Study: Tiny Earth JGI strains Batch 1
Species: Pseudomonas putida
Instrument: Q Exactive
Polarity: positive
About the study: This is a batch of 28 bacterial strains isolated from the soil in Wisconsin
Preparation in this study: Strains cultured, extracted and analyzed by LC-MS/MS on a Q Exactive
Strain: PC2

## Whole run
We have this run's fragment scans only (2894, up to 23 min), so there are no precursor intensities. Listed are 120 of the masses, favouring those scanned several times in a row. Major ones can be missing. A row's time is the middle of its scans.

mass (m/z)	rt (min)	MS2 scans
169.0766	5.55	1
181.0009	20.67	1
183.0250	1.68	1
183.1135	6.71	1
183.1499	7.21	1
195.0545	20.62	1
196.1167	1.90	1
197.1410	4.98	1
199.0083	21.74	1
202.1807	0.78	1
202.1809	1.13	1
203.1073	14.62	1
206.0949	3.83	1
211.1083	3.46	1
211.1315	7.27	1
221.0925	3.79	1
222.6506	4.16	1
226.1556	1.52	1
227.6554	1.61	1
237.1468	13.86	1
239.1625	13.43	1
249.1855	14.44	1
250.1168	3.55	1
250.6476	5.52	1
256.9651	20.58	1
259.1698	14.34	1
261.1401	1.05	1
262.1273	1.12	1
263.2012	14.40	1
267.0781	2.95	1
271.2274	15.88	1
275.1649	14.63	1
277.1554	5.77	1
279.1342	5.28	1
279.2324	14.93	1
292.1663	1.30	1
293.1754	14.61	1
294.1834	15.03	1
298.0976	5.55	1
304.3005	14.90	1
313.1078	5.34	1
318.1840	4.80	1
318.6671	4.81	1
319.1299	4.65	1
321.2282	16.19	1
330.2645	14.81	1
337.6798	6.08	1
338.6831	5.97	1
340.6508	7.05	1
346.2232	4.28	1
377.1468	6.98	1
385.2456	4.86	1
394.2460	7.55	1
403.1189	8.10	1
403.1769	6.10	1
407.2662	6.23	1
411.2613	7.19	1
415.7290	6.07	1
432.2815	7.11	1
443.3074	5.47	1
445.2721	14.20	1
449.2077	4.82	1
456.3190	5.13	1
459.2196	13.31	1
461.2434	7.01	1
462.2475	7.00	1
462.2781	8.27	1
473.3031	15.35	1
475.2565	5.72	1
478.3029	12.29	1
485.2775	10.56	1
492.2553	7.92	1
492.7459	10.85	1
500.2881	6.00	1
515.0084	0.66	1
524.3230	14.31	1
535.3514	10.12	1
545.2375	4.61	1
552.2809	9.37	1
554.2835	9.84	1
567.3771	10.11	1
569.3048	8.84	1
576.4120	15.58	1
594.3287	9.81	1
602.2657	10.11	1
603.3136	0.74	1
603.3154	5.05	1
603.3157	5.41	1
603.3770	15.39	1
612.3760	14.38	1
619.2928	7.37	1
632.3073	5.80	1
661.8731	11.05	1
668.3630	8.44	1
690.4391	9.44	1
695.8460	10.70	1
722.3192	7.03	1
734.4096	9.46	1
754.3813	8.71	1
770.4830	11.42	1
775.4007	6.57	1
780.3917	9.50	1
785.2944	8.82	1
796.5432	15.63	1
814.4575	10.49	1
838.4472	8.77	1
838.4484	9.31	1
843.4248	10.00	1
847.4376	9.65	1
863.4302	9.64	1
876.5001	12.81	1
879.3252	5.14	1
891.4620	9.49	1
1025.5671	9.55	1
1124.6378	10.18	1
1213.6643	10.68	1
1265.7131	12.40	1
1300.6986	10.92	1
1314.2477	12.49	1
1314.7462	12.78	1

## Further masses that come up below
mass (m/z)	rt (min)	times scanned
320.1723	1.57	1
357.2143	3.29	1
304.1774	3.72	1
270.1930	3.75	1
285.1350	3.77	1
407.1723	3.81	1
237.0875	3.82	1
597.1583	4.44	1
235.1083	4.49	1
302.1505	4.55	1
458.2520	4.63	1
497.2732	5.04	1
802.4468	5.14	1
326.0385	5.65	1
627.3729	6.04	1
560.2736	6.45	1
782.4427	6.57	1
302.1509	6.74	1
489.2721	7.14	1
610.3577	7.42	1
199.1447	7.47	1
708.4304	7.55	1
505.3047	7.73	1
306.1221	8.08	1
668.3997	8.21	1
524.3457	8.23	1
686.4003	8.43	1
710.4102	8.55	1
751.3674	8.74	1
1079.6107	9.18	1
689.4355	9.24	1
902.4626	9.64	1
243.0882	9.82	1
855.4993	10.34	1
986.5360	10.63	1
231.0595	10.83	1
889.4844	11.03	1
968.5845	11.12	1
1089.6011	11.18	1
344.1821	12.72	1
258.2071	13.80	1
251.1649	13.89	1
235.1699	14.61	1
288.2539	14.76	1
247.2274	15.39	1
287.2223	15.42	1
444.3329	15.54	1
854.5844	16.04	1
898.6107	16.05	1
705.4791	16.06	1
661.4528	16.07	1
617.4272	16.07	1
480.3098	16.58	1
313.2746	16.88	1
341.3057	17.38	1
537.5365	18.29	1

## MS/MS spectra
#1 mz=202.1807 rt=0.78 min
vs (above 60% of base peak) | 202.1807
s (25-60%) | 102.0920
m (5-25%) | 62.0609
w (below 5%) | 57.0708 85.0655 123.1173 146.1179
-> Level 2: 4-Hydroxy-1-(2-hydroxyethyl)-2,2,6,6-tetramethylpiperidine | C11H23NO2 | [M+H]+ | CC1(C)CC(O)CC(C)(C)N1CCO.
Fragment ions: 202.1807 C11H24NO2+ precursor; 146.1179 C7H16NO2+ (loss of C4H8); 123.1173 C9H15+; 102.0920 C5H12NO+; 85.0655 C5H9O+; 62.0609 C2H8NO+

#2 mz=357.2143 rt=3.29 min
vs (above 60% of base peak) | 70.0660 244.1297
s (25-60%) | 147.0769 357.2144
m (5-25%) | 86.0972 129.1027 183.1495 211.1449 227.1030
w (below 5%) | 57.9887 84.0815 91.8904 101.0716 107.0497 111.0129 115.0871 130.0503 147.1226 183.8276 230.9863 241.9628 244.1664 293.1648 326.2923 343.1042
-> Tentatively Ile-Pro-Gln, CCC(C)C(N)C(=O)N1CCCC1C(=O)NC(CCC(N)=O)C(=O)O or a related isomer (C16H28N4O5, [M+H]+). Confidence 0.53.
Candidates for C16H28N4O5 [M+H]+, with the chance of each: 0.38 Ile-Pro-Gln, CCC(C)C(N)C(=O)N1CCCC1C(=O)NC(CCC(N)=O)C(=O)O; 0.20 Leu-Pro-Gln, CC(C)CC(N)C(=O)N1CCCC1C(=O)NC(CCC(N)=O)C(=O)O; 0.42 something else
Fragment ions: 357.2144 C16H29N4O5+ precursor; 244.1297 C10H18N3O4+; 227.1030 C10H15N2O4+; 211.1449 C11H19N2O2+; 183.1495 C10H19N2O+; 147.0769 C5H11N2O3+; 130.0503 C5H8NO3+; 129.1027 C6H13N2O+; 86.0972 C5H12N+; 70.0660 C4H8N+

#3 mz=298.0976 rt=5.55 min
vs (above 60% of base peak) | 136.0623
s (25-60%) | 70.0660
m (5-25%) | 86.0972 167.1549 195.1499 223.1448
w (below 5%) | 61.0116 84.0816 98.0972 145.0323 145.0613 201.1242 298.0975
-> Likely 5'-methylthioadenosine, CSCC1OC(n2cnc3c(N)ncnc32)C(O)C1O (C11H15N5O3S, [M+H]+). Confidence 0.83. Likely class: 5'-deoxyribonucleosides.
Candidates for C11H15N5O3S [M+H]+, with the chance of each: 0.83 5'-methylthioadenosine, CSCC1OC(n2cnc3c(N)ncnc32)C(O)C1O; 0.17 something else
Fragment ions: 298.0975 C11H16N5O3S+ precursor; 136.0623 C5H6N5+ protonated adenine; 86.0972 C5H12N+; 70.0660 C4H8N+

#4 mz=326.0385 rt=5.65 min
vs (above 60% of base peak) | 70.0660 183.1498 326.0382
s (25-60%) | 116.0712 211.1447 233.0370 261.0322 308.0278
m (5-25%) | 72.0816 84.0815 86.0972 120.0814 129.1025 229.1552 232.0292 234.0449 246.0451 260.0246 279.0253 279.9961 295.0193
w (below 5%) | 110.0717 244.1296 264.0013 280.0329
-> [M+H]+ of C11H11N5O3S2; best candidate, uncertain: Urothion, CSc1c(C(O)CO)sc2nc3nc(N)[nH]c(=O)c3nc12. Confidence 0.61.
Candidates for C11H11N5O3S2 [M+H]+, with the chance of each: 0.61 Urothion, CSc1c(C(O)CO)sc2nc3nc(N)[nH]c(=O)c3nc12; 0.39 something else
Fragment ions: 326.0382 C11H12N5O3S2+ precursor; 308.0278 C11H10N5O2S2+ (loss of H2O); 279.9961 C9H6N5O2S2+ (loss of C2H6O); 279.0253 C10H9N5OS2+•; 261.0322 C10H7N5O2S+•; 260.0246 C10H6N5O2S+; 246.0451 C10H8N5OS+ (loss of CH4O2S); 234.0449 C9H8N5OS+ (loss of C2H4O2S); 233.0370 C9H7N5OS+•; 232.0292 C9H6N5OS+ (loss of C2H6O2S); 120.0814 C8H10N+; 70.0660 C4H8N+

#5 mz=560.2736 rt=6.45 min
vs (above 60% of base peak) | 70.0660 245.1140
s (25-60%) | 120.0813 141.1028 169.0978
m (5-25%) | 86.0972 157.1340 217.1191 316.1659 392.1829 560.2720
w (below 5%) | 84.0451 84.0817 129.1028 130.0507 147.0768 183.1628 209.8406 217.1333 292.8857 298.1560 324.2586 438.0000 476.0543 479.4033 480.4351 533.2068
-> Tentatively CC(N)C(=O)N1CCCC1C(=O)NC(Cc1ccccc1)C(=O)N1CCCC1C(=O)NC(CCC(=O)O)C(=O)O or a related isomer (C27H37N5O8, [M+H]+). Confidence 0.58. Likely class: Polypeptides.
Fragment ions: 560.2720 C27H38N5O8+ precursor; 392.1829 C19H26N3O6+; 316.1659 C17H22N3O3+; 245.1140 C10H17N2O5+; 217.1191 C9H17N2O4+; 169.0978 C8H13N2O2+; 157.1340 C8H17N2O+; 141.1028 C7H13N2O+; 120.0813 C8H10N+; 86.0972 C5H12N+; 84.0817 C5H10N+; 70.0660 C4H8N+

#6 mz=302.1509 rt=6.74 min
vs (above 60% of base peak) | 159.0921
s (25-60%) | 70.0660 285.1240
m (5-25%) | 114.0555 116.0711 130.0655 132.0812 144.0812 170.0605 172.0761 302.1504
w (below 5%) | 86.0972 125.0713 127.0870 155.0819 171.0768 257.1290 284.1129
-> Level 3: C16H19N3O3 | [M+H]+ | trp-pro or isomer | NC(Cc1c[nH]c2ccccc12)C(=O)N1CCCC1C(=O)O. (Organic acids and derivatives > Carboxylic acids and derivatives).
Fragment ions: 302.1504 C16H20N3O3+ precursor; 285.1240 C16H17N2O3+ (loss of NH3); 257.1290 C15H17N2O2+ (loss of CH3NO); 170.0605 C11H8NO+; 159.0921 C10H11N2+; 144.0812 C10H10N+; 132.0812 C9H10N+

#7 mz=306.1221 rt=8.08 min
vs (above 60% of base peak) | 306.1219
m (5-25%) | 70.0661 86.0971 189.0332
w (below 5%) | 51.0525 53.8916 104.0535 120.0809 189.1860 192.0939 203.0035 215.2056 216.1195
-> [M+Na]+ of C16H17N3O2: cyclo(L-Trp-L-Pro), O=C1NC(Cc2c[nH]c3ccccc23)C(=O)N2CCCC12, or an isomer much like it. Confidence 0.91. Likely class: Carboxylic acids and derivatives. This ion alone may not settle the call.
Fragment ions: 306.1219 C16H17N3NaO2+ precursor; 192.0939 C15H12+•; 120.0809 C8H10N+; 86.0971 C5H12N+; 70.0661 C4H8N+

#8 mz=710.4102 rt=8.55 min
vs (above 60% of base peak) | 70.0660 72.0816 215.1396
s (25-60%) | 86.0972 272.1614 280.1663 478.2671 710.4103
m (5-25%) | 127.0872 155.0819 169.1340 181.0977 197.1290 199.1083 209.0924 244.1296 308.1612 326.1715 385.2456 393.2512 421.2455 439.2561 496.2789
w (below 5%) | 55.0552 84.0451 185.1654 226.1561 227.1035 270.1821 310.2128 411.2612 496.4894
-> [M+H]+ of C33H55N7O10; probably CC(C)CC(NC(=O)C(NC(=O)C1CCCN1C(=O)C(N)CCC(=O)O)C(C)C)C(=O)NCC(=O)N1CCCC1C(=O)NC(C(=O)O)C(C)C or a near isomer. Confidence 0.74.
Fragment ions: 710.4103 C33H56N7O10+ precursor; 496.2789 C23H38N5O7+; 393.2512 C20H33N4O4+; 326.1715 C15H24N3O5+; 308.1612 C15H22N3O4+; 280.1663 C14H22N3O3+; 272.1614 C12H22N3O4+; 244.1296 C10H18N3O4+; 215.1396 C10H19N2O3+; 209.0924 C10H13N2O3+; 199.1083 C9H15N2O3+; 197.1290 C10H17N2O2+; 181.0977 C9H13N2O2+; 169.1340 C9H17N2O+; 155.0819 C7H11N2O2+; 127.0872 C6H11N2O+; 86.0972 C5H12N+; 72.0816 C4H10N+; 70.0660 C4H8N+

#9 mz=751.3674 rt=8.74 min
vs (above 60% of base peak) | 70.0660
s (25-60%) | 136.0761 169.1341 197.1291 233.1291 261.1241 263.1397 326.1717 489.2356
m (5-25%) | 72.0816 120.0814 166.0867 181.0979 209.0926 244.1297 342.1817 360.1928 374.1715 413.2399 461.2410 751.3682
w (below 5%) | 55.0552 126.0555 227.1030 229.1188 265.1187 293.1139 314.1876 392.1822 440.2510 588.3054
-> Tentatively CC(C)C(NC(=O)C1CCCN1C(=O)C(N)Cc1ccc(O)cc1)C(=O)NC(CCC(=O)O)C(=O)N1CCCC1C(=O)NC(Cc1ccccc1)C(=O)O or a related isomer (C38H50N6O10, [M+H]+). Confidence 0.63. Likely class: Carboxylic acids and derivatives.
Fragment ions: 751.3682 C38H51N6O10+ precursor; 489.2356 C24H33N4O7+; 392.1822 C19H26N3O6+; 374.1715 C19H24N3O5+; 360.1928 C19H26N3O4+; 342.1817 C19H24N3O3+; 326.1717 C15H24N3O5+; 263.1397 C14H19N2O3+; 261.1241 C14H17N2O3+; 244.1297 C10H18N3O4+; 233.1291 C13H17N2O2+; 209.0926 C10H13N2O3+; 197.1291 C10H17N2O2+; 181.0979 C9H13N2O2+; 169.1341 C9H17N2O+; 166.0867 C9H12NO2+; 136.0761 C8H10NO+; 120.0814 C8H10N+; 72.0816 C4H10N+; 70.0660 C4H8N+

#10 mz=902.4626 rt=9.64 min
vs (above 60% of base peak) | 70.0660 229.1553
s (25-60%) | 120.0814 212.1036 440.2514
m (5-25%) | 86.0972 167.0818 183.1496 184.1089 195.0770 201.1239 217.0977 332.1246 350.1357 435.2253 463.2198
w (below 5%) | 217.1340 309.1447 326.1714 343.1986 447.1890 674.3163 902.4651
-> Tentatively CCC(C)C(NC(=O)C1CCCN1C(=O)C(CC(N)=O)NC(=O)C1CCCN1C(=O)C(NC(=O)C(CC(=O)O)NC(=O)C(CO)NC(=O)C(N)Cc1ccccc1)C(C)CC)C(=O)O or a related isomer (C42H63N9O13, [M+H]+). Confidence 0.51. Likely class: Peptidomimetics.
Candidates for C42H63N9O13 [M+H]+, with the chance of each: 0.28 CCC(C)C(NC(=O)C1CCCN1C(=O)C(CC(N)=O)NC(=O)C1CCCN1C(=O)C(NC(=O)C(CC(=O)O)NC(=O)C(CO)NC(=O)C(N)Cc1ccccc1)C(C)CC)C(=O)O; 0.03 CCC(C)C(NC(=O)C(CC(=O)O)NC(=O)C(CO)NC(=O)C(N)Cc1ccccc1)C(=O)N1CCCC1C(=O)NC(CC(N)=O)C(=O)N1CCCC1C(=O)NC(CC(C)C)C(=O)O (in silico); 0.69 something else
Fragment ions: 902.4651 C42H64N9O13+ precursor; 350.1357 C16H20N3O6+; 332.1246 C16H18N3O5+; 309.1447 C15H21N2O5+; 229.1553 C11H21N2O3+; 217.1340 C13H17N2O+; 217.0977 C12H13N2O2+; 212.1036 C9H14N3O3+; 201.1239 C9H17N2O3+; 195.0770 C9H11N2O3+; 184.1089 C8H14N3O2+; 183.1496 C10H19N2O+; 167.0818 C8H11N2O2+; 120.0814 C8H10N+; 86.0972 C5H12N+; 70.0660 C4H8N+

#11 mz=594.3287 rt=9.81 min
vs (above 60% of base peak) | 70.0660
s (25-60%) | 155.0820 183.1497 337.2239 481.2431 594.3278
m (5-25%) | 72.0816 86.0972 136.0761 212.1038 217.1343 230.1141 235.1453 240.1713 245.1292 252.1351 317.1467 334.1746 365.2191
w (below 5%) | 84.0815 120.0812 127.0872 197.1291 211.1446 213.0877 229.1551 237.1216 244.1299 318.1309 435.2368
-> Tentatively CC(C)CC(NC(=O)C(Cc1ccccc1)NC(=O)C1CCCN1C(=O)C1CCCN1C(=O)C(N)C(C)C)C(=O)O or a related isomer (C30H45N5O6, [M+Na]+). Confidence 0.56. Likely class: Polypeptides. This ion alone may not settle the call.
Fragment ions: 594.3278 C30H45N5NaO6+ precursor; 481.2431 C24H34N4NaO5+; 365.2191 C18H29N4O4+; 337.2239 C17H29N4O3+; 334.1746 C15H25N3NaO4+; 317.1467 C12H21N4O6+; 252.1351 C12H18N3O3+; 245.1292 C14H17N2O2+; 244.1299 C10H18N3O4+; 240.1713 C12H22N3O2+; 235.1453 C13H19N2O2+; 230.1141 C9H16N3O4+; 217.1343 C13H17N2O+; 213.0877 C9H13N2O4+; 212.1038 C9H14N3O3+; 183.1497 C10H19N2O+; 155.0820 C7H11N2O2+; 136.0761 C8H10NO+; 127.0872 C6H11N2O+; 120.0812 C8H10N+; 86.0972 C5H12N+; 72.0816 C4H10N+; 70.0660 C4H8N+

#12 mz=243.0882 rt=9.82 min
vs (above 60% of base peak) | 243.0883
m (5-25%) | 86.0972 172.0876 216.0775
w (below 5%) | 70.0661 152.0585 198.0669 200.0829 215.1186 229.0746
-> lumichrome, Cc1cc2nc3[nH]c(=O)[nH]c(=O)c3nc2cc1C; C12H10N4O2, [M+H]+. No standard was run. Confidence 0.91. Likely class: Pteridines and derivatives.
Candidates for C12H10N4O2 [M+H]+, with the chance of each: 0.91 lumichrome, Cc1cc2nc3[nH]c(=O)[nH]c(=O)c3nc2cc1C; 0.09 something else
Fragment ions: 243.0883 C12H11N4O2+ precursor; 216.0775 C11H10N3O2+ (loss of HCN); 200.0829 C11H10N3O+ (loss of HNCO); 198.0669 C11H8N3O+ (loss of CH3NO); 172.0876 C10H10N3+ (loss of C2HNO2); 152.0585 C7H8N2O2+•

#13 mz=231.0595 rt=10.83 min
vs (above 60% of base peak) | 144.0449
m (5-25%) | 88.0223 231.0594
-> [M+H]+ of C12H10N2OS; best candidate, uncertain: 3-(4,5-dihydro-1,3-thiazole-2-carbonyl)-1H-indole, O=C(C1=NCCS1)c1c[nH]c2ccccc12. Confidence 0.56. Likely class: Indoles and derivatives.
Candidates for C12H10N2OS [M+H]+, with the chance of each: 0.56 3-(4,5-dihydro-1,3-thiazole-2-carbonyl)-1H-indole, O=C(C1=NCCS1)c1c[nH]c2ccccc12; 0.44 something else
Fragment ions: 231.0594 C12H11N2OS+ precursor; 144.0449 C9H6NO+ (loss of C3H5NS); 88.0223 C3H6NS+

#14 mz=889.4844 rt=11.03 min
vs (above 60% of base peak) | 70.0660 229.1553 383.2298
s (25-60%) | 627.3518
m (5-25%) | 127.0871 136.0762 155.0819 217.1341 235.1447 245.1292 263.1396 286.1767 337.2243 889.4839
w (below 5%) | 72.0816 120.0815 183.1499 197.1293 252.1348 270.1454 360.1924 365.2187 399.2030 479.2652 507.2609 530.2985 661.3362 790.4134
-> Tentatively CCC(C)C(NC(=O)C1CCCN1C(=O)CNC(=O)C1CCCN1C(=O)C(Cc1ccccc1)NC(=O)C1CCCN1C(=O)C(Cc1ccc(O)cc1)NC(=O)C(N)C(C)C)C(=O)O or a related isomer (C46H64N8O10, [M+H]+). Confidence 0.52. Likely class: Carboxylic acids and derivatives.
Candidates for C46H64N8O10 [M+H]+, with the chance of each: 0.23 CCC(C)C(NC(=O)C1CCCN1C(=O)CNC(=O)C1CCCN1C(=O)C(Cc1ccccc1)NC(=O)C1CCCN1C(=O)C(Cc1ccc(O)cc1)NC(=O)C(N)C(C)C)C(=O)O; 0.03 CCC(C)C(NC(=O)C1CCCN1C(=O)CNC(=O)C1CCCN1C(=O)C(Cc1ccccc1)NC(=O)C1CCCN1C(=O)C(NC(=O)C(N)Cc1ccc(O)cc1)C(C)C)C(=O)O (in silico); 0.74 something else
Fragment ions: 889.4839 C46H65N8O10+ precursor; 627.3518 C32H47N6O7+; 360.1924 C19H26N3O4+; 286.1767 C13H24N3O4+; 263.1396 C14H19N2O3+; 245.1292 C14H17N2O2+; 235.1447 C13H19N2O2+; 229.1553 C11H21N2O3+; 217.1341 C13H17N2O+; 183.1499 C10H19N2O+; 155.0819 C7H11N2O2+; 136.0762 C8H10NO+; 127.0871 C6H11N2O+; 120.0815 C8H10N+; 70.0660 C4H8N+

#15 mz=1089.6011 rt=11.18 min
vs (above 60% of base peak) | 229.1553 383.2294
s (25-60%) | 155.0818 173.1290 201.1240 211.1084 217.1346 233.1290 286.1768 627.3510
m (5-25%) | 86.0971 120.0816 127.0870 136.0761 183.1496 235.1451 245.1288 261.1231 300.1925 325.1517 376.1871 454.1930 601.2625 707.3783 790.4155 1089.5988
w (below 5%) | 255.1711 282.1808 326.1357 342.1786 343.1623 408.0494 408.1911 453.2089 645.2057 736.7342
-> Tentatively CCC(C)C(NC(=O)C1CCCN1C(=O)CNC(=O)C1CCCN1C(=O)C(Cc1ccccc1)NC(=O)C1CCCN1C(=O)C(Cc1ccc(O)cc1)NC(=O)C(NC(=O)C(CC(C)C)NC(=O)C(N)CO)C(C)C)C(=O)O or a related isomer (C55H80N10O13, [M+H]+). Confidence 0.50.
Fragment ions: 1089.5988 C55H81N10O13+ precursor; 408.1911 C19H22N9O2+; 376.1871 C19H26N3O5+; 342.1786 C14H24N5O5+; 325.1517 C14H21N4O5+; 300.1925 C14H26N3O4+; 286.1768 C13H24N3O4+; 261.1231 C12H15N5O2+•; 245.1288 C14H17N2O2+; 235.1451 C13H19N2O2+; 233.1290 C13H17N2O2+; 229.1553 C11H21N2O3+; 217.1346 C13H17N2O+; 211.1084 C10H15N2O3+; 201.1240 C9H17N2O3+; 183.1496 C10H19N2O+; 173.1290 C8H17N2O2+; 155.0818 C7H11N2O2+; 136.0761 C8H10NO+; 127.0870 C6H11N2O+; 120.0816 C8H10N+; 86.0971 C5H12N+

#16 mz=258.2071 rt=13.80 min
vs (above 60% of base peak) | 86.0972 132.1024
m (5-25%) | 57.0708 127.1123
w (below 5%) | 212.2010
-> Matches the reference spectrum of Leu-C8:0. Formula C14H27NO3, ion [M+H]+, structure CCCCCCCC(=O)NC(CC(C)C)C(=O)O. A positional isomer or stereoisomer could give the same spectrum.
Fragment ions: 212.2010 C13H26NO+ (loss of CH2O2); 132.1024 C6H14NO2+; 127.1123 C8H15O+; 86.0972 C5H12N+; 57.0708 C4H9+

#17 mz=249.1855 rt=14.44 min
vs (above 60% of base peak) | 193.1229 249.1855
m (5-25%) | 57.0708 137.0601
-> Likely 3',5'-Bis(tert-butyl)-4'-hydroxyacetophenone, CC(=O)c1cc(C(C)(C)C)c(O)c(C(C)(C)C)c1 (C16H24O2, [M+H]+). Confidence 0.76.
Candidates for C16H24O2 [M+H]+, with the chance of each: 0.76 3',5'-Bis(tert-butyl)-4'-hydroxyacetophenone, CC(=O)c1cc(C(C)(C)C)c(O)c(C(C)(C)C)c1; 0.03 1-(3,5-ditert-butyl-2-hydroxyphenyl)ethanone, CC(=O)c1cc(C(C)(C)C)cc(C(C)(C)C)c1O; 0.03 7-tert-butyl-2,2,8-trimethyl-3,4-dihydrochromen-6-ol, Cc1c2c(cc(O)c1C(C)(C)C)CCC(C)(C)O2; 0.18 something else
Fragment ions: 249.1855 C16H25O2+ precursor; 193.1229 C12H17O2+ from *c1cc(C(C)=O)cc(C(C)(C)C)c1O; 137.0601 C8H9O2+; 57.0708 C4H9+ from *C(C)(C)C

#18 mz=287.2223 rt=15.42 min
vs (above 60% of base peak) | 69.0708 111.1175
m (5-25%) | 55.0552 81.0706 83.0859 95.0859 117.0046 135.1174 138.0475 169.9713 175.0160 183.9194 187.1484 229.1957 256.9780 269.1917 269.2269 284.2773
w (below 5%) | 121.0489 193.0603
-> Likely 2,2,4-Trimethyl-1,3-pentadienol diisobutyrate, CC(C)C(=O)OCC(C)(C)C(OC(=O)C(C)C)C(C)C (C16H30O4, [M+H]+). Confidence 0.88. Likely class: Carboxylic acids and derivatives.
Candidates for C16H30O4 [M+H]+, with the chance of each: 0.88 2,2,4-Trimethyl-1,3-pentadienol diisobutyrate, CC(C)C(=O)OCC(C)(C)C(OC(=O)C(C)C)C(C)C; 0.12 something else
Fragment ions: 187.1484 C14H19+; 135.1174 C10H15+; 111.1175 C8H15+; 95.0859 C7H11+; 83.0859 C6H11+; 81.0706 C6H9+; 69.0708 C5H9+; 55.0552 C4H7+

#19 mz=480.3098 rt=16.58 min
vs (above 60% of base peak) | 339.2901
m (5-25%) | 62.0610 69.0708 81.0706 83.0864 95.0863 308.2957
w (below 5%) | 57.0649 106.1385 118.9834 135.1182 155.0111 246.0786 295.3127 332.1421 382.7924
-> LPE 18:1, C23H46NO7P, [M+H]+; lysophosphatidylethanolamine by its class-specific fragments. Double-bond position and branching are not determined.
Fragment ions: 339.2901 C21H39O3+; 308.2957 C20H38NO+; 155.0111 C3H8O5P+; 95.0863 C7H11+; 83.0864 C6H11+; 81.0706 C6H9+; 69.0708 C5H9+; 62.0610 C2H8NO+

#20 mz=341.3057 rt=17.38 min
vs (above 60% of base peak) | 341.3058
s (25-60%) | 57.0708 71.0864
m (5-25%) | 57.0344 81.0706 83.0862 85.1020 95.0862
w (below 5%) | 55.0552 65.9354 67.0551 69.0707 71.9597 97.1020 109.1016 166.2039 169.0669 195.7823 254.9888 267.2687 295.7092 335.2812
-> Probably MG 18:0, C21H42O4, as [M+H-H2O]+. Confidence 0.80.
Fragment ions: 341.3058 C21H41O3+ precursor; 267.2687 C18H35O+ (loss of C3H6O2); 109.1016 C8H13+; 97.1020 C7H13+; 95.0862 C7H11+; 85.1020 C6H13+; 83.0862 C6H11+; 81.0706 C6H9+; 71.0864 C5H11+; 69.0707 C5H9+; 67.0551 C5H7+; 57.0708 C4H9+; 57.0344 C3H5O+; 55.0552 C4H7+

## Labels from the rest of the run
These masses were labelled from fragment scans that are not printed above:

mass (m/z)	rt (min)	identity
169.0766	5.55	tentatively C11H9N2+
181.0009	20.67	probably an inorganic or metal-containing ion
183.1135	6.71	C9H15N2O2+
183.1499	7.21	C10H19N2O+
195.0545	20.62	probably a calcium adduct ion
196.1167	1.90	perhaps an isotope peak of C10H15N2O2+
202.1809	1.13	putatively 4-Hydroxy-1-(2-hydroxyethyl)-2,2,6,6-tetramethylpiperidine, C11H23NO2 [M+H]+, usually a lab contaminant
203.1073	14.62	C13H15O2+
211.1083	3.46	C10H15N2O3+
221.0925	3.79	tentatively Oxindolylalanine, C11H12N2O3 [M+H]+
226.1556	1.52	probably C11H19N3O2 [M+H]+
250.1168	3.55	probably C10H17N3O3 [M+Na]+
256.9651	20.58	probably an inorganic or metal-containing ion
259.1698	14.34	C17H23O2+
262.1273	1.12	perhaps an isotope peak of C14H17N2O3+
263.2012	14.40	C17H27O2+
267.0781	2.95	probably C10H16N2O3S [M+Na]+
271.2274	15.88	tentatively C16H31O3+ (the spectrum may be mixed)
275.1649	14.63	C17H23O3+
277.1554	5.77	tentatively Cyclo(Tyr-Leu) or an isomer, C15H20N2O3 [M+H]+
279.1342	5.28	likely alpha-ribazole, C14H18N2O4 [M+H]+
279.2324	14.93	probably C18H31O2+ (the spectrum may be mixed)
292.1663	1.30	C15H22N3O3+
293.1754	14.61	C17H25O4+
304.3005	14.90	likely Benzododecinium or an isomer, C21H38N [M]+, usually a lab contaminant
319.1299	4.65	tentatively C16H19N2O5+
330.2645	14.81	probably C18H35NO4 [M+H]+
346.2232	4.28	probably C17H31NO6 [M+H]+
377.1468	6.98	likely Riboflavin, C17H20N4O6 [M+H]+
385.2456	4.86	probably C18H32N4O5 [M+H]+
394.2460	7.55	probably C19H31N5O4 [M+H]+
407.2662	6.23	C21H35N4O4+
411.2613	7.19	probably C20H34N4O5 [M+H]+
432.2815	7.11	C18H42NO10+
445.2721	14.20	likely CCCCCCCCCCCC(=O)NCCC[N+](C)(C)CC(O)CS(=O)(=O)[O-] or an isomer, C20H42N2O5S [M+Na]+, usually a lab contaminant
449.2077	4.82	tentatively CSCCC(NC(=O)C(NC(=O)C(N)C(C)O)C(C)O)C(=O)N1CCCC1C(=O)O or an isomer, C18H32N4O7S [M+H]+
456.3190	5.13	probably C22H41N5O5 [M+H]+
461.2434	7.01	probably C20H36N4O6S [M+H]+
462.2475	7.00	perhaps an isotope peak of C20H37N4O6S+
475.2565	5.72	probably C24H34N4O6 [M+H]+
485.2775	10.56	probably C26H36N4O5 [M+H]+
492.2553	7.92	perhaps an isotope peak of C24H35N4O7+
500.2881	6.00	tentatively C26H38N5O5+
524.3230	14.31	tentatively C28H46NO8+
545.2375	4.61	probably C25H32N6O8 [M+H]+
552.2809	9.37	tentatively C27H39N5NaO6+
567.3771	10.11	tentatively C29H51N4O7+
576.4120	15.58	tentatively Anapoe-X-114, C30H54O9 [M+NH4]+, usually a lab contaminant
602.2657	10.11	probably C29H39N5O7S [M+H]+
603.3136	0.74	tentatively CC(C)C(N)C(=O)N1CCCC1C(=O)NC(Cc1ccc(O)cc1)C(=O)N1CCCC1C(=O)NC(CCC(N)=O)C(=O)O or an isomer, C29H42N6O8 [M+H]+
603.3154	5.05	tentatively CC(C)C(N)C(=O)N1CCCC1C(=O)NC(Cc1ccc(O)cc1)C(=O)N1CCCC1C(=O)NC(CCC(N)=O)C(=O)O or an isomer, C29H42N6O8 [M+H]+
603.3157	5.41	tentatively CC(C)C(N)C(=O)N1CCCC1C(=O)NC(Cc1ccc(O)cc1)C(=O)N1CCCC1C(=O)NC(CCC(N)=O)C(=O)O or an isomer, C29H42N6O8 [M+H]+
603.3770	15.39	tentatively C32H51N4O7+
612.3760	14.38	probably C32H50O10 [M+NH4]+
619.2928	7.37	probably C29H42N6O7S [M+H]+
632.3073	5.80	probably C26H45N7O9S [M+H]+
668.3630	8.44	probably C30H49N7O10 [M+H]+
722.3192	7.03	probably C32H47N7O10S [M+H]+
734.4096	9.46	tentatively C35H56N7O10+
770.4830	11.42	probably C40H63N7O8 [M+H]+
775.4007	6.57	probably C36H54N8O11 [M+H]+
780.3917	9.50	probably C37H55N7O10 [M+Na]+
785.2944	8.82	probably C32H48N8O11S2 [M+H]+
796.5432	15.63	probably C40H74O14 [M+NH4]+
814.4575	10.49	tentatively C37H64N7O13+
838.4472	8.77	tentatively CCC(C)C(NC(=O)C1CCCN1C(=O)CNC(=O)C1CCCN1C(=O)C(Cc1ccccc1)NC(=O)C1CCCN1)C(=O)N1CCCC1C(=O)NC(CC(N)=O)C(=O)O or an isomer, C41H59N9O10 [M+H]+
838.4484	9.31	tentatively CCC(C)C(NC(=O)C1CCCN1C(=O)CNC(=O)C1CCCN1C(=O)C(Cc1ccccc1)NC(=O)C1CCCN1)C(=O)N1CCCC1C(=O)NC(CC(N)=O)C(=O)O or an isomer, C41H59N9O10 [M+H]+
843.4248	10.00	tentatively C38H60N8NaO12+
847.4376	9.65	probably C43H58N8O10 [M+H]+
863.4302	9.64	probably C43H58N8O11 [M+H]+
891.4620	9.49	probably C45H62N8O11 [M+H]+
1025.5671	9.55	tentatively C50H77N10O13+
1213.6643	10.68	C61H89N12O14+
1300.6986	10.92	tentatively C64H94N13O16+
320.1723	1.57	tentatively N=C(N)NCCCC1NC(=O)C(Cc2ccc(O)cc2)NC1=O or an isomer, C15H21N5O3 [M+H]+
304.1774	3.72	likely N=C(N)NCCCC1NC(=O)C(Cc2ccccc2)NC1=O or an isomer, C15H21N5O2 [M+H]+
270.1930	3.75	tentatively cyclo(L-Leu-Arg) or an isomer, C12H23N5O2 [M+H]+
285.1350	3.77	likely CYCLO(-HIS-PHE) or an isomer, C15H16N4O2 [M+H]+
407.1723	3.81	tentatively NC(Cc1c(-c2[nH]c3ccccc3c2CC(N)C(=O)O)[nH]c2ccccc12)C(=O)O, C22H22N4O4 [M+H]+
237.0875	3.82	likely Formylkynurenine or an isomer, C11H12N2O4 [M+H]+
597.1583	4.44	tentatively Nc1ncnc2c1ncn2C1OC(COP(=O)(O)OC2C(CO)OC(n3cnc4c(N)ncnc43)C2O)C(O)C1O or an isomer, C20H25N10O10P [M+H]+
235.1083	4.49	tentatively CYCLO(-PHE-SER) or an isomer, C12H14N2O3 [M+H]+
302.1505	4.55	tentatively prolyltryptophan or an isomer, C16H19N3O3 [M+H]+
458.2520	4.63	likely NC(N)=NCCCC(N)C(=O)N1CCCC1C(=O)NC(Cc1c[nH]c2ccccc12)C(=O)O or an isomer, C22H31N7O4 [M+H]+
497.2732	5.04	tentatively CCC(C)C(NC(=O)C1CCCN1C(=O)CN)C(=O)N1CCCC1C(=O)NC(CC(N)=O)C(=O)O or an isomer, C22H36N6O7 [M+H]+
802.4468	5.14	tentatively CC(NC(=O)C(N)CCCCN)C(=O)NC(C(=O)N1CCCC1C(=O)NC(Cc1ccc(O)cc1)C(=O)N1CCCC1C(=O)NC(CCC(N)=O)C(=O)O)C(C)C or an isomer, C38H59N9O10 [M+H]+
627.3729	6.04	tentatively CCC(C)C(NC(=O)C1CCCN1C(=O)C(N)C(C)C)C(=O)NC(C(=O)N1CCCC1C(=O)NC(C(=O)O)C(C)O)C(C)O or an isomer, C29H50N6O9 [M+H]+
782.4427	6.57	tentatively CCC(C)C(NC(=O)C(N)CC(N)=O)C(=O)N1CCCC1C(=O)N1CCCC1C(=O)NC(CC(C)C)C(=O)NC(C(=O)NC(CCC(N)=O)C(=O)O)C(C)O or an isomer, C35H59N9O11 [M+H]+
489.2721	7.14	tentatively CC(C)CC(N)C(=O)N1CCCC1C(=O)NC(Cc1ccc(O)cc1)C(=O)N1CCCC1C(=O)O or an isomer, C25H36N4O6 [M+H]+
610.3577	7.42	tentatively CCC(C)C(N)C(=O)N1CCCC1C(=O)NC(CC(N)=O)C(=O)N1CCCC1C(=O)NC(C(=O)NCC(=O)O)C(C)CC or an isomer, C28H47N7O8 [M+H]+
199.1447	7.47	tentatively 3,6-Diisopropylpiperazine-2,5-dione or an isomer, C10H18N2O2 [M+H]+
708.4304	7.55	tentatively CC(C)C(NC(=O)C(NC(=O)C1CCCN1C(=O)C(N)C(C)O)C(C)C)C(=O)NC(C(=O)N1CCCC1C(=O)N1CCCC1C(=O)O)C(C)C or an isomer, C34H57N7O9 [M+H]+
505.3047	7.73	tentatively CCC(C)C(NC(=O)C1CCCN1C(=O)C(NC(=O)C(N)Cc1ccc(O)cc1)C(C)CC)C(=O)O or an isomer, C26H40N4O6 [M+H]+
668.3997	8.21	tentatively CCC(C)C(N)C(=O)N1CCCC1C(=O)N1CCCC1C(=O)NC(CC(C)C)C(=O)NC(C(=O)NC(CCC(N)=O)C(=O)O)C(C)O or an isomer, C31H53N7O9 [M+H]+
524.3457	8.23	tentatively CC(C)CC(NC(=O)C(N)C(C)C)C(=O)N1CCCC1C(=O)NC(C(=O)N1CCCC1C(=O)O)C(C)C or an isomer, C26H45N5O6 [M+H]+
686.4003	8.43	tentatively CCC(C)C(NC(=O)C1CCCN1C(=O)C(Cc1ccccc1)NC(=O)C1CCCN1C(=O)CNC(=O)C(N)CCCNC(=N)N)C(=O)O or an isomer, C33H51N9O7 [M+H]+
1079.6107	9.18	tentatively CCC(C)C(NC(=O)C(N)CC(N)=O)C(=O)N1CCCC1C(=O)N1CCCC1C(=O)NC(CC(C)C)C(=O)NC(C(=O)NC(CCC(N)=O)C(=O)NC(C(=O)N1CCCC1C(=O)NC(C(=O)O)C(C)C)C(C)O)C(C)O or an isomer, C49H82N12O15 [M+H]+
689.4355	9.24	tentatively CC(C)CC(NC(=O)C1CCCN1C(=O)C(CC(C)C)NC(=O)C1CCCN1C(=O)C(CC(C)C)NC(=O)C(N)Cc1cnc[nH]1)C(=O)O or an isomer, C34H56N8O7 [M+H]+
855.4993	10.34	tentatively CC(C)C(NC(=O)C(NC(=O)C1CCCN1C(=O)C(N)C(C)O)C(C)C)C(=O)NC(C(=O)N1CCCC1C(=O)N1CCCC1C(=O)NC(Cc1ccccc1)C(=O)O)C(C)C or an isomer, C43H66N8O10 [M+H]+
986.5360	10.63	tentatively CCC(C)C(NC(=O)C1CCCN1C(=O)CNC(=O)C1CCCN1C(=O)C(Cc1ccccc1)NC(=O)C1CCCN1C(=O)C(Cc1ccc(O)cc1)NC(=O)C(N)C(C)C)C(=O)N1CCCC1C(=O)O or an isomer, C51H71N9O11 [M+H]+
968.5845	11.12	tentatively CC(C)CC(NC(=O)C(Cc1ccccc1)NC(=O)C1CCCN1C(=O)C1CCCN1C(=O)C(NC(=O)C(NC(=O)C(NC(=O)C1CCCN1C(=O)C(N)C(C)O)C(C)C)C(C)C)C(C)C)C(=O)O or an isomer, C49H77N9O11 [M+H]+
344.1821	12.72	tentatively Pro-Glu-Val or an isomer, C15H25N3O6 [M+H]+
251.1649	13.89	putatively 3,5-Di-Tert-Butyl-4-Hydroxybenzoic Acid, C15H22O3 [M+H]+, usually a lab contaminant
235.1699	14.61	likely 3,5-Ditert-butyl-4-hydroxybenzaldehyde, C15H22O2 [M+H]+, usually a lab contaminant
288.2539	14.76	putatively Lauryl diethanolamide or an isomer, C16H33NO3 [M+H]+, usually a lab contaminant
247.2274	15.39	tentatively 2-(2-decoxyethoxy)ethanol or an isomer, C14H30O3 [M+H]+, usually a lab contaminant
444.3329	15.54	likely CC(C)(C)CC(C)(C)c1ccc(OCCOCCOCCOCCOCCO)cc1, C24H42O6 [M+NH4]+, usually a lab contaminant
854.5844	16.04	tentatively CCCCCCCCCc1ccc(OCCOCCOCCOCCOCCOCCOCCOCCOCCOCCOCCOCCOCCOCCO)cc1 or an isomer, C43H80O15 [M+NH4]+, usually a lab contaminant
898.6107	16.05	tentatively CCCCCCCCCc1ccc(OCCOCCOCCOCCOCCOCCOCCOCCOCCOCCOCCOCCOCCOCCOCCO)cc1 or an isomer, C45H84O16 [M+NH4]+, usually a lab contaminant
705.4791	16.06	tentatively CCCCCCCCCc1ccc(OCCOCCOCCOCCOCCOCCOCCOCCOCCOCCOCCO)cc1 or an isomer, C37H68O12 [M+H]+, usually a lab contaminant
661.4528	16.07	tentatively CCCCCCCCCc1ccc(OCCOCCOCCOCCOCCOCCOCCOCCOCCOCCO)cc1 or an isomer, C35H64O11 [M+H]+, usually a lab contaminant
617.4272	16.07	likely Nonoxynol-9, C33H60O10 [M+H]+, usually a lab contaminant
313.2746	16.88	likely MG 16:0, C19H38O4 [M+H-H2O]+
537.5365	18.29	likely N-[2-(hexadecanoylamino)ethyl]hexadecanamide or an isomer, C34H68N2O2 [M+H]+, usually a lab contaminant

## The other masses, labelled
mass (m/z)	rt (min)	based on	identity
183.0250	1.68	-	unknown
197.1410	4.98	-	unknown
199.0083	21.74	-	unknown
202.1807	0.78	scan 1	putatively 4-Hydroxy-1-(2-hydroxyethyl)-2,2,6,6-tetramethylpiperidine, C11H23NO2 [M+H]+, usually a lab contaminant
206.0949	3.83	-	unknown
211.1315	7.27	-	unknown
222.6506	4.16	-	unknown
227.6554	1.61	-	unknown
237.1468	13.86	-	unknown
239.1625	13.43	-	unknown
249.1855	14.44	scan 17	likely 3',5'-Bis(tert-butyl)-4'-hydroxyacetophenone, C16H24O2 [M+H]+, usually a lab contaminant
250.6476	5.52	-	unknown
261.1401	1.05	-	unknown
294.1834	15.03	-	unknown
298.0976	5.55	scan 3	likely 5'-methylthioadenosine, C11H15N5O3S [M+H]+
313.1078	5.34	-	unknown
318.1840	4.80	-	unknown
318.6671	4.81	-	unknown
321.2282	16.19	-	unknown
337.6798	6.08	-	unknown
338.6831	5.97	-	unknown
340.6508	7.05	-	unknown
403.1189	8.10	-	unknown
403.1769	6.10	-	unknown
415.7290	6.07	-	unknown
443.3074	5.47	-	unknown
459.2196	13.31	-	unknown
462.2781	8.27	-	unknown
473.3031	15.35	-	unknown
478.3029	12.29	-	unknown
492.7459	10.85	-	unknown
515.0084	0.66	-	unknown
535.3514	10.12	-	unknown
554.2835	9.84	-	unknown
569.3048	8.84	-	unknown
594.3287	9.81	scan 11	tentatively CC(C)CC(NC(=O)C(Cc1ccccc1)NC(=O)C1CCCN1C(=O)C1CCCN1C(=O)C(N)C(C)C)C(=O)O or an isomer, C30H45N5O6 [M+Na]+
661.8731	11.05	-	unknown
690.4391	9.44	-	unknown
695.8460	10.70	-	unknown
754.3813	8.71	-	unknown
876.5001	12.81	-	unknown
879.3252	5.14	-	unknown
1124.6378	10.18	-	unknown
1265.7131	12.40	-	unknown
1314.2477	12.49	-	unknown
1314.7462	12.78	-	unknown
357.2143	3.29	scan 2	tentatively Ile-Pro-Gln or an isomer, C16H28N4O5 [M+H]+
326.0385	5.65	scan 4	tentatively Urothion, C11H11N5O3S2 [M+H]+
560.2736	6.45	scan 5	tentatively CC(N)C(=O)N1CCCC1C(=O)NC(Cc1ccccc1)C(=O)N1CCCC1C(=O)NC(CCC(=O)O)C(=O)O or an isomer, C27H37N5O8 [M+H]+
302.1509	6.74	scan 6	tentatively trp-pro or an isomer, C16H19N3O3 [M+H]+
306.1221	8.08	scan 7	likely cyclo(L-Trp-L-Pro) or an isomer, C16H17N3O2 [M+Na]+
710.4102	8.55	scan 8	likely CC(C)CC(NC(=O)C(NC(=O)C1CCCN1C(=O)C(N)CCC(=O)O)C(C)C)C(=O)NCC(=O)N1CCCC1C(=O)NC(C(=O)O)C(C)C or an isomer, C33H55N7O10 [M+H]+
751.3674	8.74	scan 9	tentatively CC(C)C(NC(=O)C1CCCN1C(=O)C(N)Cc1ccc(O)cc1)C(=O)NC(CCC(=O)O)C(=O)N1CCCC1C(=O)NC(Cc1ccccc1)C(=O)O or an isomer, C38H50N6O10 [M+H]+
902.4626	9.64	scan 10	tentatively CCC(C)C(NC(=O)C1CCCN1C(=O)C(CC(N)=O)NC(=O)C1CCCN1C(=O)C(NC(=O)C(CC(=O)O)NC(=O)C(CO)NC(=O)C(N)Cc1ccccc1)C(C)CC)C(=O)O or an isomer, C42H63N9O13 [M+H]+
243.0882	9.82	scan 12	lumichrome, C12H10N4O2 [M+H]+
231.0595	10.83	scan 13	tentatively 3-(4,5-dihydro-1,3-thiazole-2-carbonyl)-1H-indole, C12H10N2OS [M+H]+
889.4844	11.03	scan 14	tentatively CCC(C)C(NC(=O)C1CCCN1C(=O)CNC(=O)C1CCCN1C(=O)C(Cc1ccccc1)NC(=O)C1CCCN1C(=O)C(Cc1ccc(O)cc1)NC(=O)C(N)C(C)C)C(=O)O or an isomer, C46H64N8O10 [M+H]+
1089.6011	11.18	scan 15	tentatively CCC(C)C(NC(=O)C1CCCN1C(=O)CNC(=O)C1CCCN1C(=O)C(Cc1ccccc1)NC(=O)C1CCCN1C(=O)C(Cc1ccc(O)cc1)NC(=O)C(NC(=O)C(CC(C)C)NC(=O)C(N)CO)C(C)C)C(=O)O or an isomer, C55H80N10O13 [M+H]+
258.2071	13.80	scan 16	putatively Leu-C8:0 or an isomer, C14H27NO3 [M+H]+
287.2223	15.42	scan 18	likely 2,2,4-Trimethyl-1,3-pentadienol diisobutyrate, C16H30O4 [M+H]+, usually a lab contaminant
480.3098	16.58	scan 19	LPE 18:1, C23H46NO7P [M+H]+
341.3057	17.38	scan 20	likely MG 18:0, C21H42O4 [M+H-H2O]+

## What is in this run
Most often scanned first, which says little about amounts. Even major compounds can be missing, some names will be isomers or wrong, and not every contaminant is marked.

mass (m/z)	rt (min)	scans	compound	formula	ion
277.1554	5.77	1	tentatively Cyclo(Tyr-Leu) or an isomer	C15H20N2O3	[M+H]+
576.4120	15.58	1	tentatively Anapoe-X-114, usually a lab contaminant	C30H54O9	[M+NH4]+
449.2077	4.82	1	tentatively CSCCC(NC(=O)C(NC(=O)C(N)C(C)O)C(C)O)C(=O)N1CCCC1C(=O)O or an isomer	C18H32N4O7S	[M+H]+
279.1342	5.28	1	likely alpha-ribazole	C14H18N2O4	[M+H]+
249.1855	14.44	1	likely 3',5'-Bis(tert-butyl)-4'-hydroxyacetophenone, usually a lab contaminant	C16H24O2	[M+H]+
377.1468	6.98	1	likely Riboflavin	C17H20N4O6	[M+H]+
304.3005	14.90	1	likely Benzododecinium or an isomer, usually a lab contaminant	C21H38N	[M]+
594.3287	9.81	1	tentatively CC(C)CC(NC(=O)C(Cc1ccccc1)NC(=O)C1CCCN1C(=O)C1CCCN1C(=O)C(N)C(C)C)C(=O)O or an isomer	C30H45N5O6	[M+Na]+
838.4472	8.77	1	tentatively CCC(C)C(NC(=O)C1CCCN1C(=O)CNC(=O)C1CCCN1C(=O)C(Cc1ccccc1)NC(=O)C1CCCN1)C(=O)N1CCCC1C(=O)NC(CC(N)=O)C(=O)O or an isomer	C41H59N9O10	[M+H]+
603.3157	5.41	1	tentatively CC(C)C(N)C(=O)N1CCCC1C(=O)NC(Cc1ccc(O)cc1)C(=O)N1CCCC1C(=O)NC(CCC(N)=O)C(=O)O or an isomer	C29H42N6O8	[M+H]+
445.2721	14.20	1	likely CCCCCCCCCCCC(=O)NCCC[N+](C)(C)CC(O)CS(=O)(=O)[O-] or an isomer, usually a lab contaminant	C20H42N2O5S	[M+Na]+
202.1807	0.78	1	putatively 4-Hydroxy-1-(2-hydroxyethyl)-2,2,6,6-tetramethylpiperidine, usually a lab contaminant	C11H23NO2	[M+H]+
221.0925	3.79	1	tentatively Oxindolylalanine	C11H12N2O3	[M+H]+
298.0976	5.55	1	likely 5'-methylthioadenosine	C11H15N5O3S	[M+H]+
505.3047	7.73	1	tentatively CCC(C)C(NC(=O)C1CCCN1C(=O)C(NC(=O)C(N)Cc1ccc(O)cc1)C(C)CC)C(=O)O or an isomer	C26H40N4O6	[M+H]+
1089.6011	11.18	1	tentatively CCC(C)C(NC(=O)C1CCCN1C(=O)CNC(=O)C1CCCN1C(=O)C(Cc1ccccc1)NC(=O)C1CCCN1C(=O)C(Cc1ccc(O)cc1)NC(=O)C(NC(=O)C(CC(C)C)NC(=O)C(N)CO)C(C)C)C(=O)O or an isomer	C55H80N10O13	[M+H]+
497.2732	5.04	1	tentatively CCC(C)C(NC(=O)C1CCCN1C(=O)CN)C(=O)N1CCCC1C(=O)NC(CC(N)=O)C(=O)O or an isomer	C22H36N6O7	[M+H]+
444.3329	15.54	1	likely CC(C)(C)CC(C)(C)c1ccc(OCCOCCOCCOCCOCCO)cc1, usually a lab contaminant	C24H42O6	[M+NH4]+
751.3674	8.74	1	tentatively CC(C)C(NC(=O)C1CCCN1C(=O)C(N)Cc1ccc(O)cc1)C(=O)NC(CCC(=O)O)C(=O)N1CCCC1C(=O)NC(Cc1ccccc1)C(=O)O or an isomer	C38H50N6O10	[M+H]+
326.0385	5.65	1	tentatively Urothion	C11H11N5O3S2	[M+H]+
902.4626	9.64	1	tentatively CCC(C)C(NC(=O)C1CCCN1C(=O)C(CC(N)=O)NC(=O)C1CCCN1C(=O)C(NC(=O)C(CC(=O)O)NC(=O)C(CO)NC(=O)C(N)Cc1ccccc1)C(C)CC)C(=O)O or an isomer	C42H63N9O13	[M+H]+
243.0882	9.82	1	lumichrome	C12H10N4O2	[M+H]+
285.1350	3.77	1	likely CYCLO(-HIS-PHE) or an isomer	C15H16N4O2	[M+H]+
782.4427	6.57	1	tentatively CCC(C)C(NC(=O)C(N)CC(N)=O)C(=O)N1CCCC1C(=O)N1CCCC1C(=O)NC(CC(C)C)C(=O)NC(C(=O)NC(CCC(N)=O)C(=O)O)C(C)O or an isomer	C35H59N9O11	[M+H]+
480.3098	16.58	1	LPE 18:1	C23H46NO7P	[M+H]+
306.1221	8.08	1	likely cyclo(L-Trp-L-Pro) or an isomer	C16H17N3O2	[M+Na]+
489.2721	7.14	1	tentatively CC(C)CC(N)C(=O)N1CCCC1C(=O)NC(Cc1ccc(O)cc1)C(=O)N1CCCC1C(=O)O or an isomer	C25H36N4O6	[M+H]+
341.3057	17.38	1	likely MG 18:0	C21H42O4	[M+H-H2O]+
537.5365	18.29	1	likely N-[2-(hexadecanoylamino)ethyl]hexadecanamide or an isomer, usually a lab contaminant	C34H68N2O2	[M+H]+
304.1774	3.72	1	likely N=C(N)NCCCC1NC(=O)C(Cc2ccccc2)NC1=O or an isomer	C15H21N5O2	[M+H]+
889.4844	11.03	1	tentatively CCC(C)C(NC(=O)C1CCCN1C(=O)CNC(=O)C1CCCN1C(=O)C(Cc1ccccc1)NC(=O)C1CCCN1C(=O)C(Cc1ccc(O)cc1)NC(=O)C(N)C(C)C)C(=O)O or an isomer	C46H64N8O10	[M+H]+
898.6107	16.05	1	tentatively CCCCCCCCCc1ccc(OCCOCCOCCOCCOCCOCCOCCOCCOCCOCCOCCOCCOCCOCCOCCO)cc1 or an isomer, usually a lab contaminant	C45H84O16	[M+NH4]+
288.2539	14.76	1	putatively Lauryl diethanolamide or an isomer, usually a lab contaminant	C16H33NO3	[M+H]+
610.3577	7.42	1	tentatively CCC(C)C(N)C(=O)N1CCCC1C(=O)NC(CC(N)=O)C(=O)N1CCCC1C(=O)NC(C(=O)NCC(=O)O)C(C)CC or an isomer	C28H47N7O8	[M+H]+
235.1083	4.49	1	tentatively CYCLO(-PHE-SER) or an isomer	C12H14N2O3	[M+H]+
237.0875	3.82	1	likely Formylkynurenine or an isomer	C11H12N2O4	[M+H]+
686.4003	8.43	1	tentatively CCC(C)C(NC(=O)C1CCCN1C(=O)C(Cc1ccccc1)NC(=O)C1CCCN1C(=O)CNC(=O)C(N)CCCNC(=N)N)C(=O)O or an isomer	C33H51N9O7	[M+H]+
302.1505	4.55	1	tentatively prolyltryptophan or an isomer	C16H19N3O3	[M+H]+
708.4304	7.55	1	tentatively CC(C)C(NC(=O)C(NC(=O)C1CCCN1C(=O)C(N)C(C)O)C(C)C)C(=O)NC(C(=O)N1CCCC1C(=O)N1CCCC1C(=O)O)C(C)C or an isomer	C34H57N7O9	[M+H]+
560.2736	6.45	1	tentatively CC(N)C(=O)N1CCCC1C(=O)NC(Cc1ccccc1)C(=O)N1CCCC1C(=O)NC(CCC(=O)O)C(=O)O or an isomer	C27H37N5O8	[M+H]+
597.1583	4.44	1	tentatively Nc1ncnc2c1ncn2C1OC(COP(=O)(O)OC2C(CO)OC(n3cnc4c(N)ncnc43)C2O)C(O)C1O or an isomer	C20H25N10O10P	[M+H]+
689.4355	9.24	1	tentatively CC(C)CC(NC(=O)C1CCCN1C(=O)C(CC(C)C)NC(=O)C1CCCN1C(=O)C(CC(C)C)NC(=O)C(N)Cc1cnc[nH]1)C(=O)O or an isomer	C34H56N8O7	[M+H]+
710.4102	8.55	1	likely CC(C)CC(NC(=O)C(NC(=O)C1CCCN1C(=O)C(N)CCC(=O)O)C(C)C)C(=O)NCC(=O)N1CCCC1C(=O)NC(C(=O)O)C(C)C or an isomer	C33H55N7O10	[M+H]+
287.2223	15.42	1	likely 2,2,4-Trimethyl-1,3-pentadienol diisobutyrate, usually a lab contaminant	C16H30O4	[M+H]+
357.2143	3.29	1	tentatively Ile-Pro-Gln or an isomer	C16H28N4O5	[M+H]+
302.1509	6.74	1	tentatively trp-pro or an isomer	C16H19N3O3	[M+H]+
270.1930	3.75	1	tentatively cyclo(L-Leu-Arg) or an isomer	C12H23N5O2	[M+H]+
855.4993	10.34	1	tentatively CC(C)C(NC(=O)C(NC(=O)C1CCCN1C(=O)C(N)C(C)O)C(C)C)C(=O)NC(C(=O)N1CCCC1C(=O)N1CCCC1C(=O)NC(Cc1ccccc1)C(=O)O)C(C)C or an isomer	C43H66N8O10	[M+H]+
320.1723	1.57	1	tentatively N=C(N)NCCCC1NC(=O)C(Cc2ccc(O)cc2)NC1=O or an isomer	C15H21N5O3	[M+H]+
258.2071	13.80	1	putatively Leu-C8:0 or an isomer	C14H27NO3	[M+H]+
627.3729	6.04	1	tentatively CCC(C)C(NC(=O)C1CCCN1C(=O)C(N)C(C)C)C(=O)NC(C(=O)N1CCCC1C(=O)NC(C(=O)O)C(C)O)C(C)O or an isomer	C29H50N6O9	[M+H]+
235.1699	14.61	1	likely 3,5-Ditert-butyl-4-hydroxybenzaldehyde, usually a lab contaminant	C15H22O2	[M+H]+
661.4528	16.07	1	tentatively CCCCCCCCCc1ccc(OCCOCCOCCOCCOCCOCCOCCOCCOCCOCCO)cc1 or an isomer, usually a lab contaminant	C35H64O11	[M+H]+
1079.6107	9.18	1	tentatively CCC(C)C(NC(=O)C(N)CC(N)=O)C(=O)N1CCCC1C(=O)N1CCCC1C(=O)NC(CC(C)C)C(=O)NC(C(=O)NC(CCC(N)=O)C(=O)NC(C(=O)N1CCCC1C(=O)NC(C(=O)O)C(C)C)C(C)O)C(C)O or an isomer	C49H82N12O15	[M+H]+
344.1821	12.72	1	tentatively Pro-Glu-Val or an isomer	C15H25N3O6	[M+H]+
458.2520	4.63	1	likely NC(N)=NCCCC(N)C(=O)N1CCCC1C(=O)NC(Cc1c[nH]c2ccccc12)C(=O)O or an isomer	C22H31N7O4	[M+H]+
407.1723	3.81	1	tentatively NC(Cc1c(-c2[nH]c3ccccc3c2CC(N)C(=O)O)[nH]c2ccccc12)C(=O)O	C22H22N4O4	[M+H]+
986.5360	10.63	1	tentatively CCC(C)C(NC(=O)C1CCCN1C(=O)CNC(=O)C1CCCN1C(=O)C(Cc1ccccc1)NC(=O)C1CCCN1C(=O)C(Cc1ccc(O)cc1)NC(=O)C(N)C(C)C)C(=O)N1CCCC1C(=O)O or an isomer	C51H71N9O11	[M+H]+
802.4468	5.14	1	tentatively CC(NC(=O)C(N)CCCCN)C(=O)NC(C(=O)N1CCCC1C(=O)NC(Cc1ccc(O)cc1)C(=O)N1CCCC1C(=O)NC(CCC(N)=O)C(=O)O)C(C)C or an isomer	C38H59N9O10	[M+H]+
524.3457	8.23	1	tentatively CC(C)CC(NC(=O)C(N)C(C)C)C(=O)N1CCCC1C(=O)NC(C(=O)N1CCCC1C(=O)O)C(C)C or an isomer	C26H45N5O6	[M+H]+
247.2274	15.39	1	tentatively 2-(2-decoxyethoxy)ethanol or an isomer, usually a lab contaminant	C14H30O3	[M+H]+
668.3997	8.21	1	tentatively CCC(C)C(N)C(=O)N1CCCC1C(=O)N1CCCC1C(=O)NC(CC(C)C)C(=O)NC(C(=O)NC(CCC(N)=O)C(=O)O)C(C)O or an isomer	C31H53N7O9	[M+H]+
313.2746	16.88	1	likely MG 16:0	C19H38O4	[M+H-H2O]+
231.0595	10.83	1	tentatively 3-(4,5-dihydro-1,3-thiazole-2-carbonyl)-1H-indole	C12H10N2OS	[M+H]+
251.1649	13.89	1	putatively 3,5-Di-Tert-Butyl-4-Hydroxybenzoic Acid, usually a lab contaminant	C15H22O3	[M+H]+
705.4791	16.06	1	tentatively CCCCCCCCCc1ccc(OCCOCCOCCOCCOCCOCCOCCOCCOCCOCCOCCO)cc1 or an isomer, usually a lab contaminant	C37H68O12	[M+H]+
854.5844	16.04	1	tentatively CCCCCCCCCc1ccc(OCCOCCOCCOCCOCCOCCOCCOCCOCCOCCOCCOCCOCCOCCO)cc1 or an isomer, usually a lab contaminant	C43H80O15	[M+NH4]+
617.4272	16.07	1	likely Nonoxynol-9, usually a lab contaminant	C33H60O10	[M+H]+
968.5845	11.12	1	tentatively CC(C)CC(NC(=O)C(Cc1ccccc1)NC(=O)C1CCCN1C(=O)C1CCCN1C(=O)C(NC(=O)C(NC(=O)C(NC(=O)C1CCCN1C(=O)C(N)C(C)O)C(C)C)C(C)C)C(C)C)C(=O)O or an isomer	C49H77N9O11	[M+H]+
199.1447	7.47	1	tentatively 3,6-Diisopropylpiperazine-2,5-dione or an isomer	C10H18N2O2	[M+H]+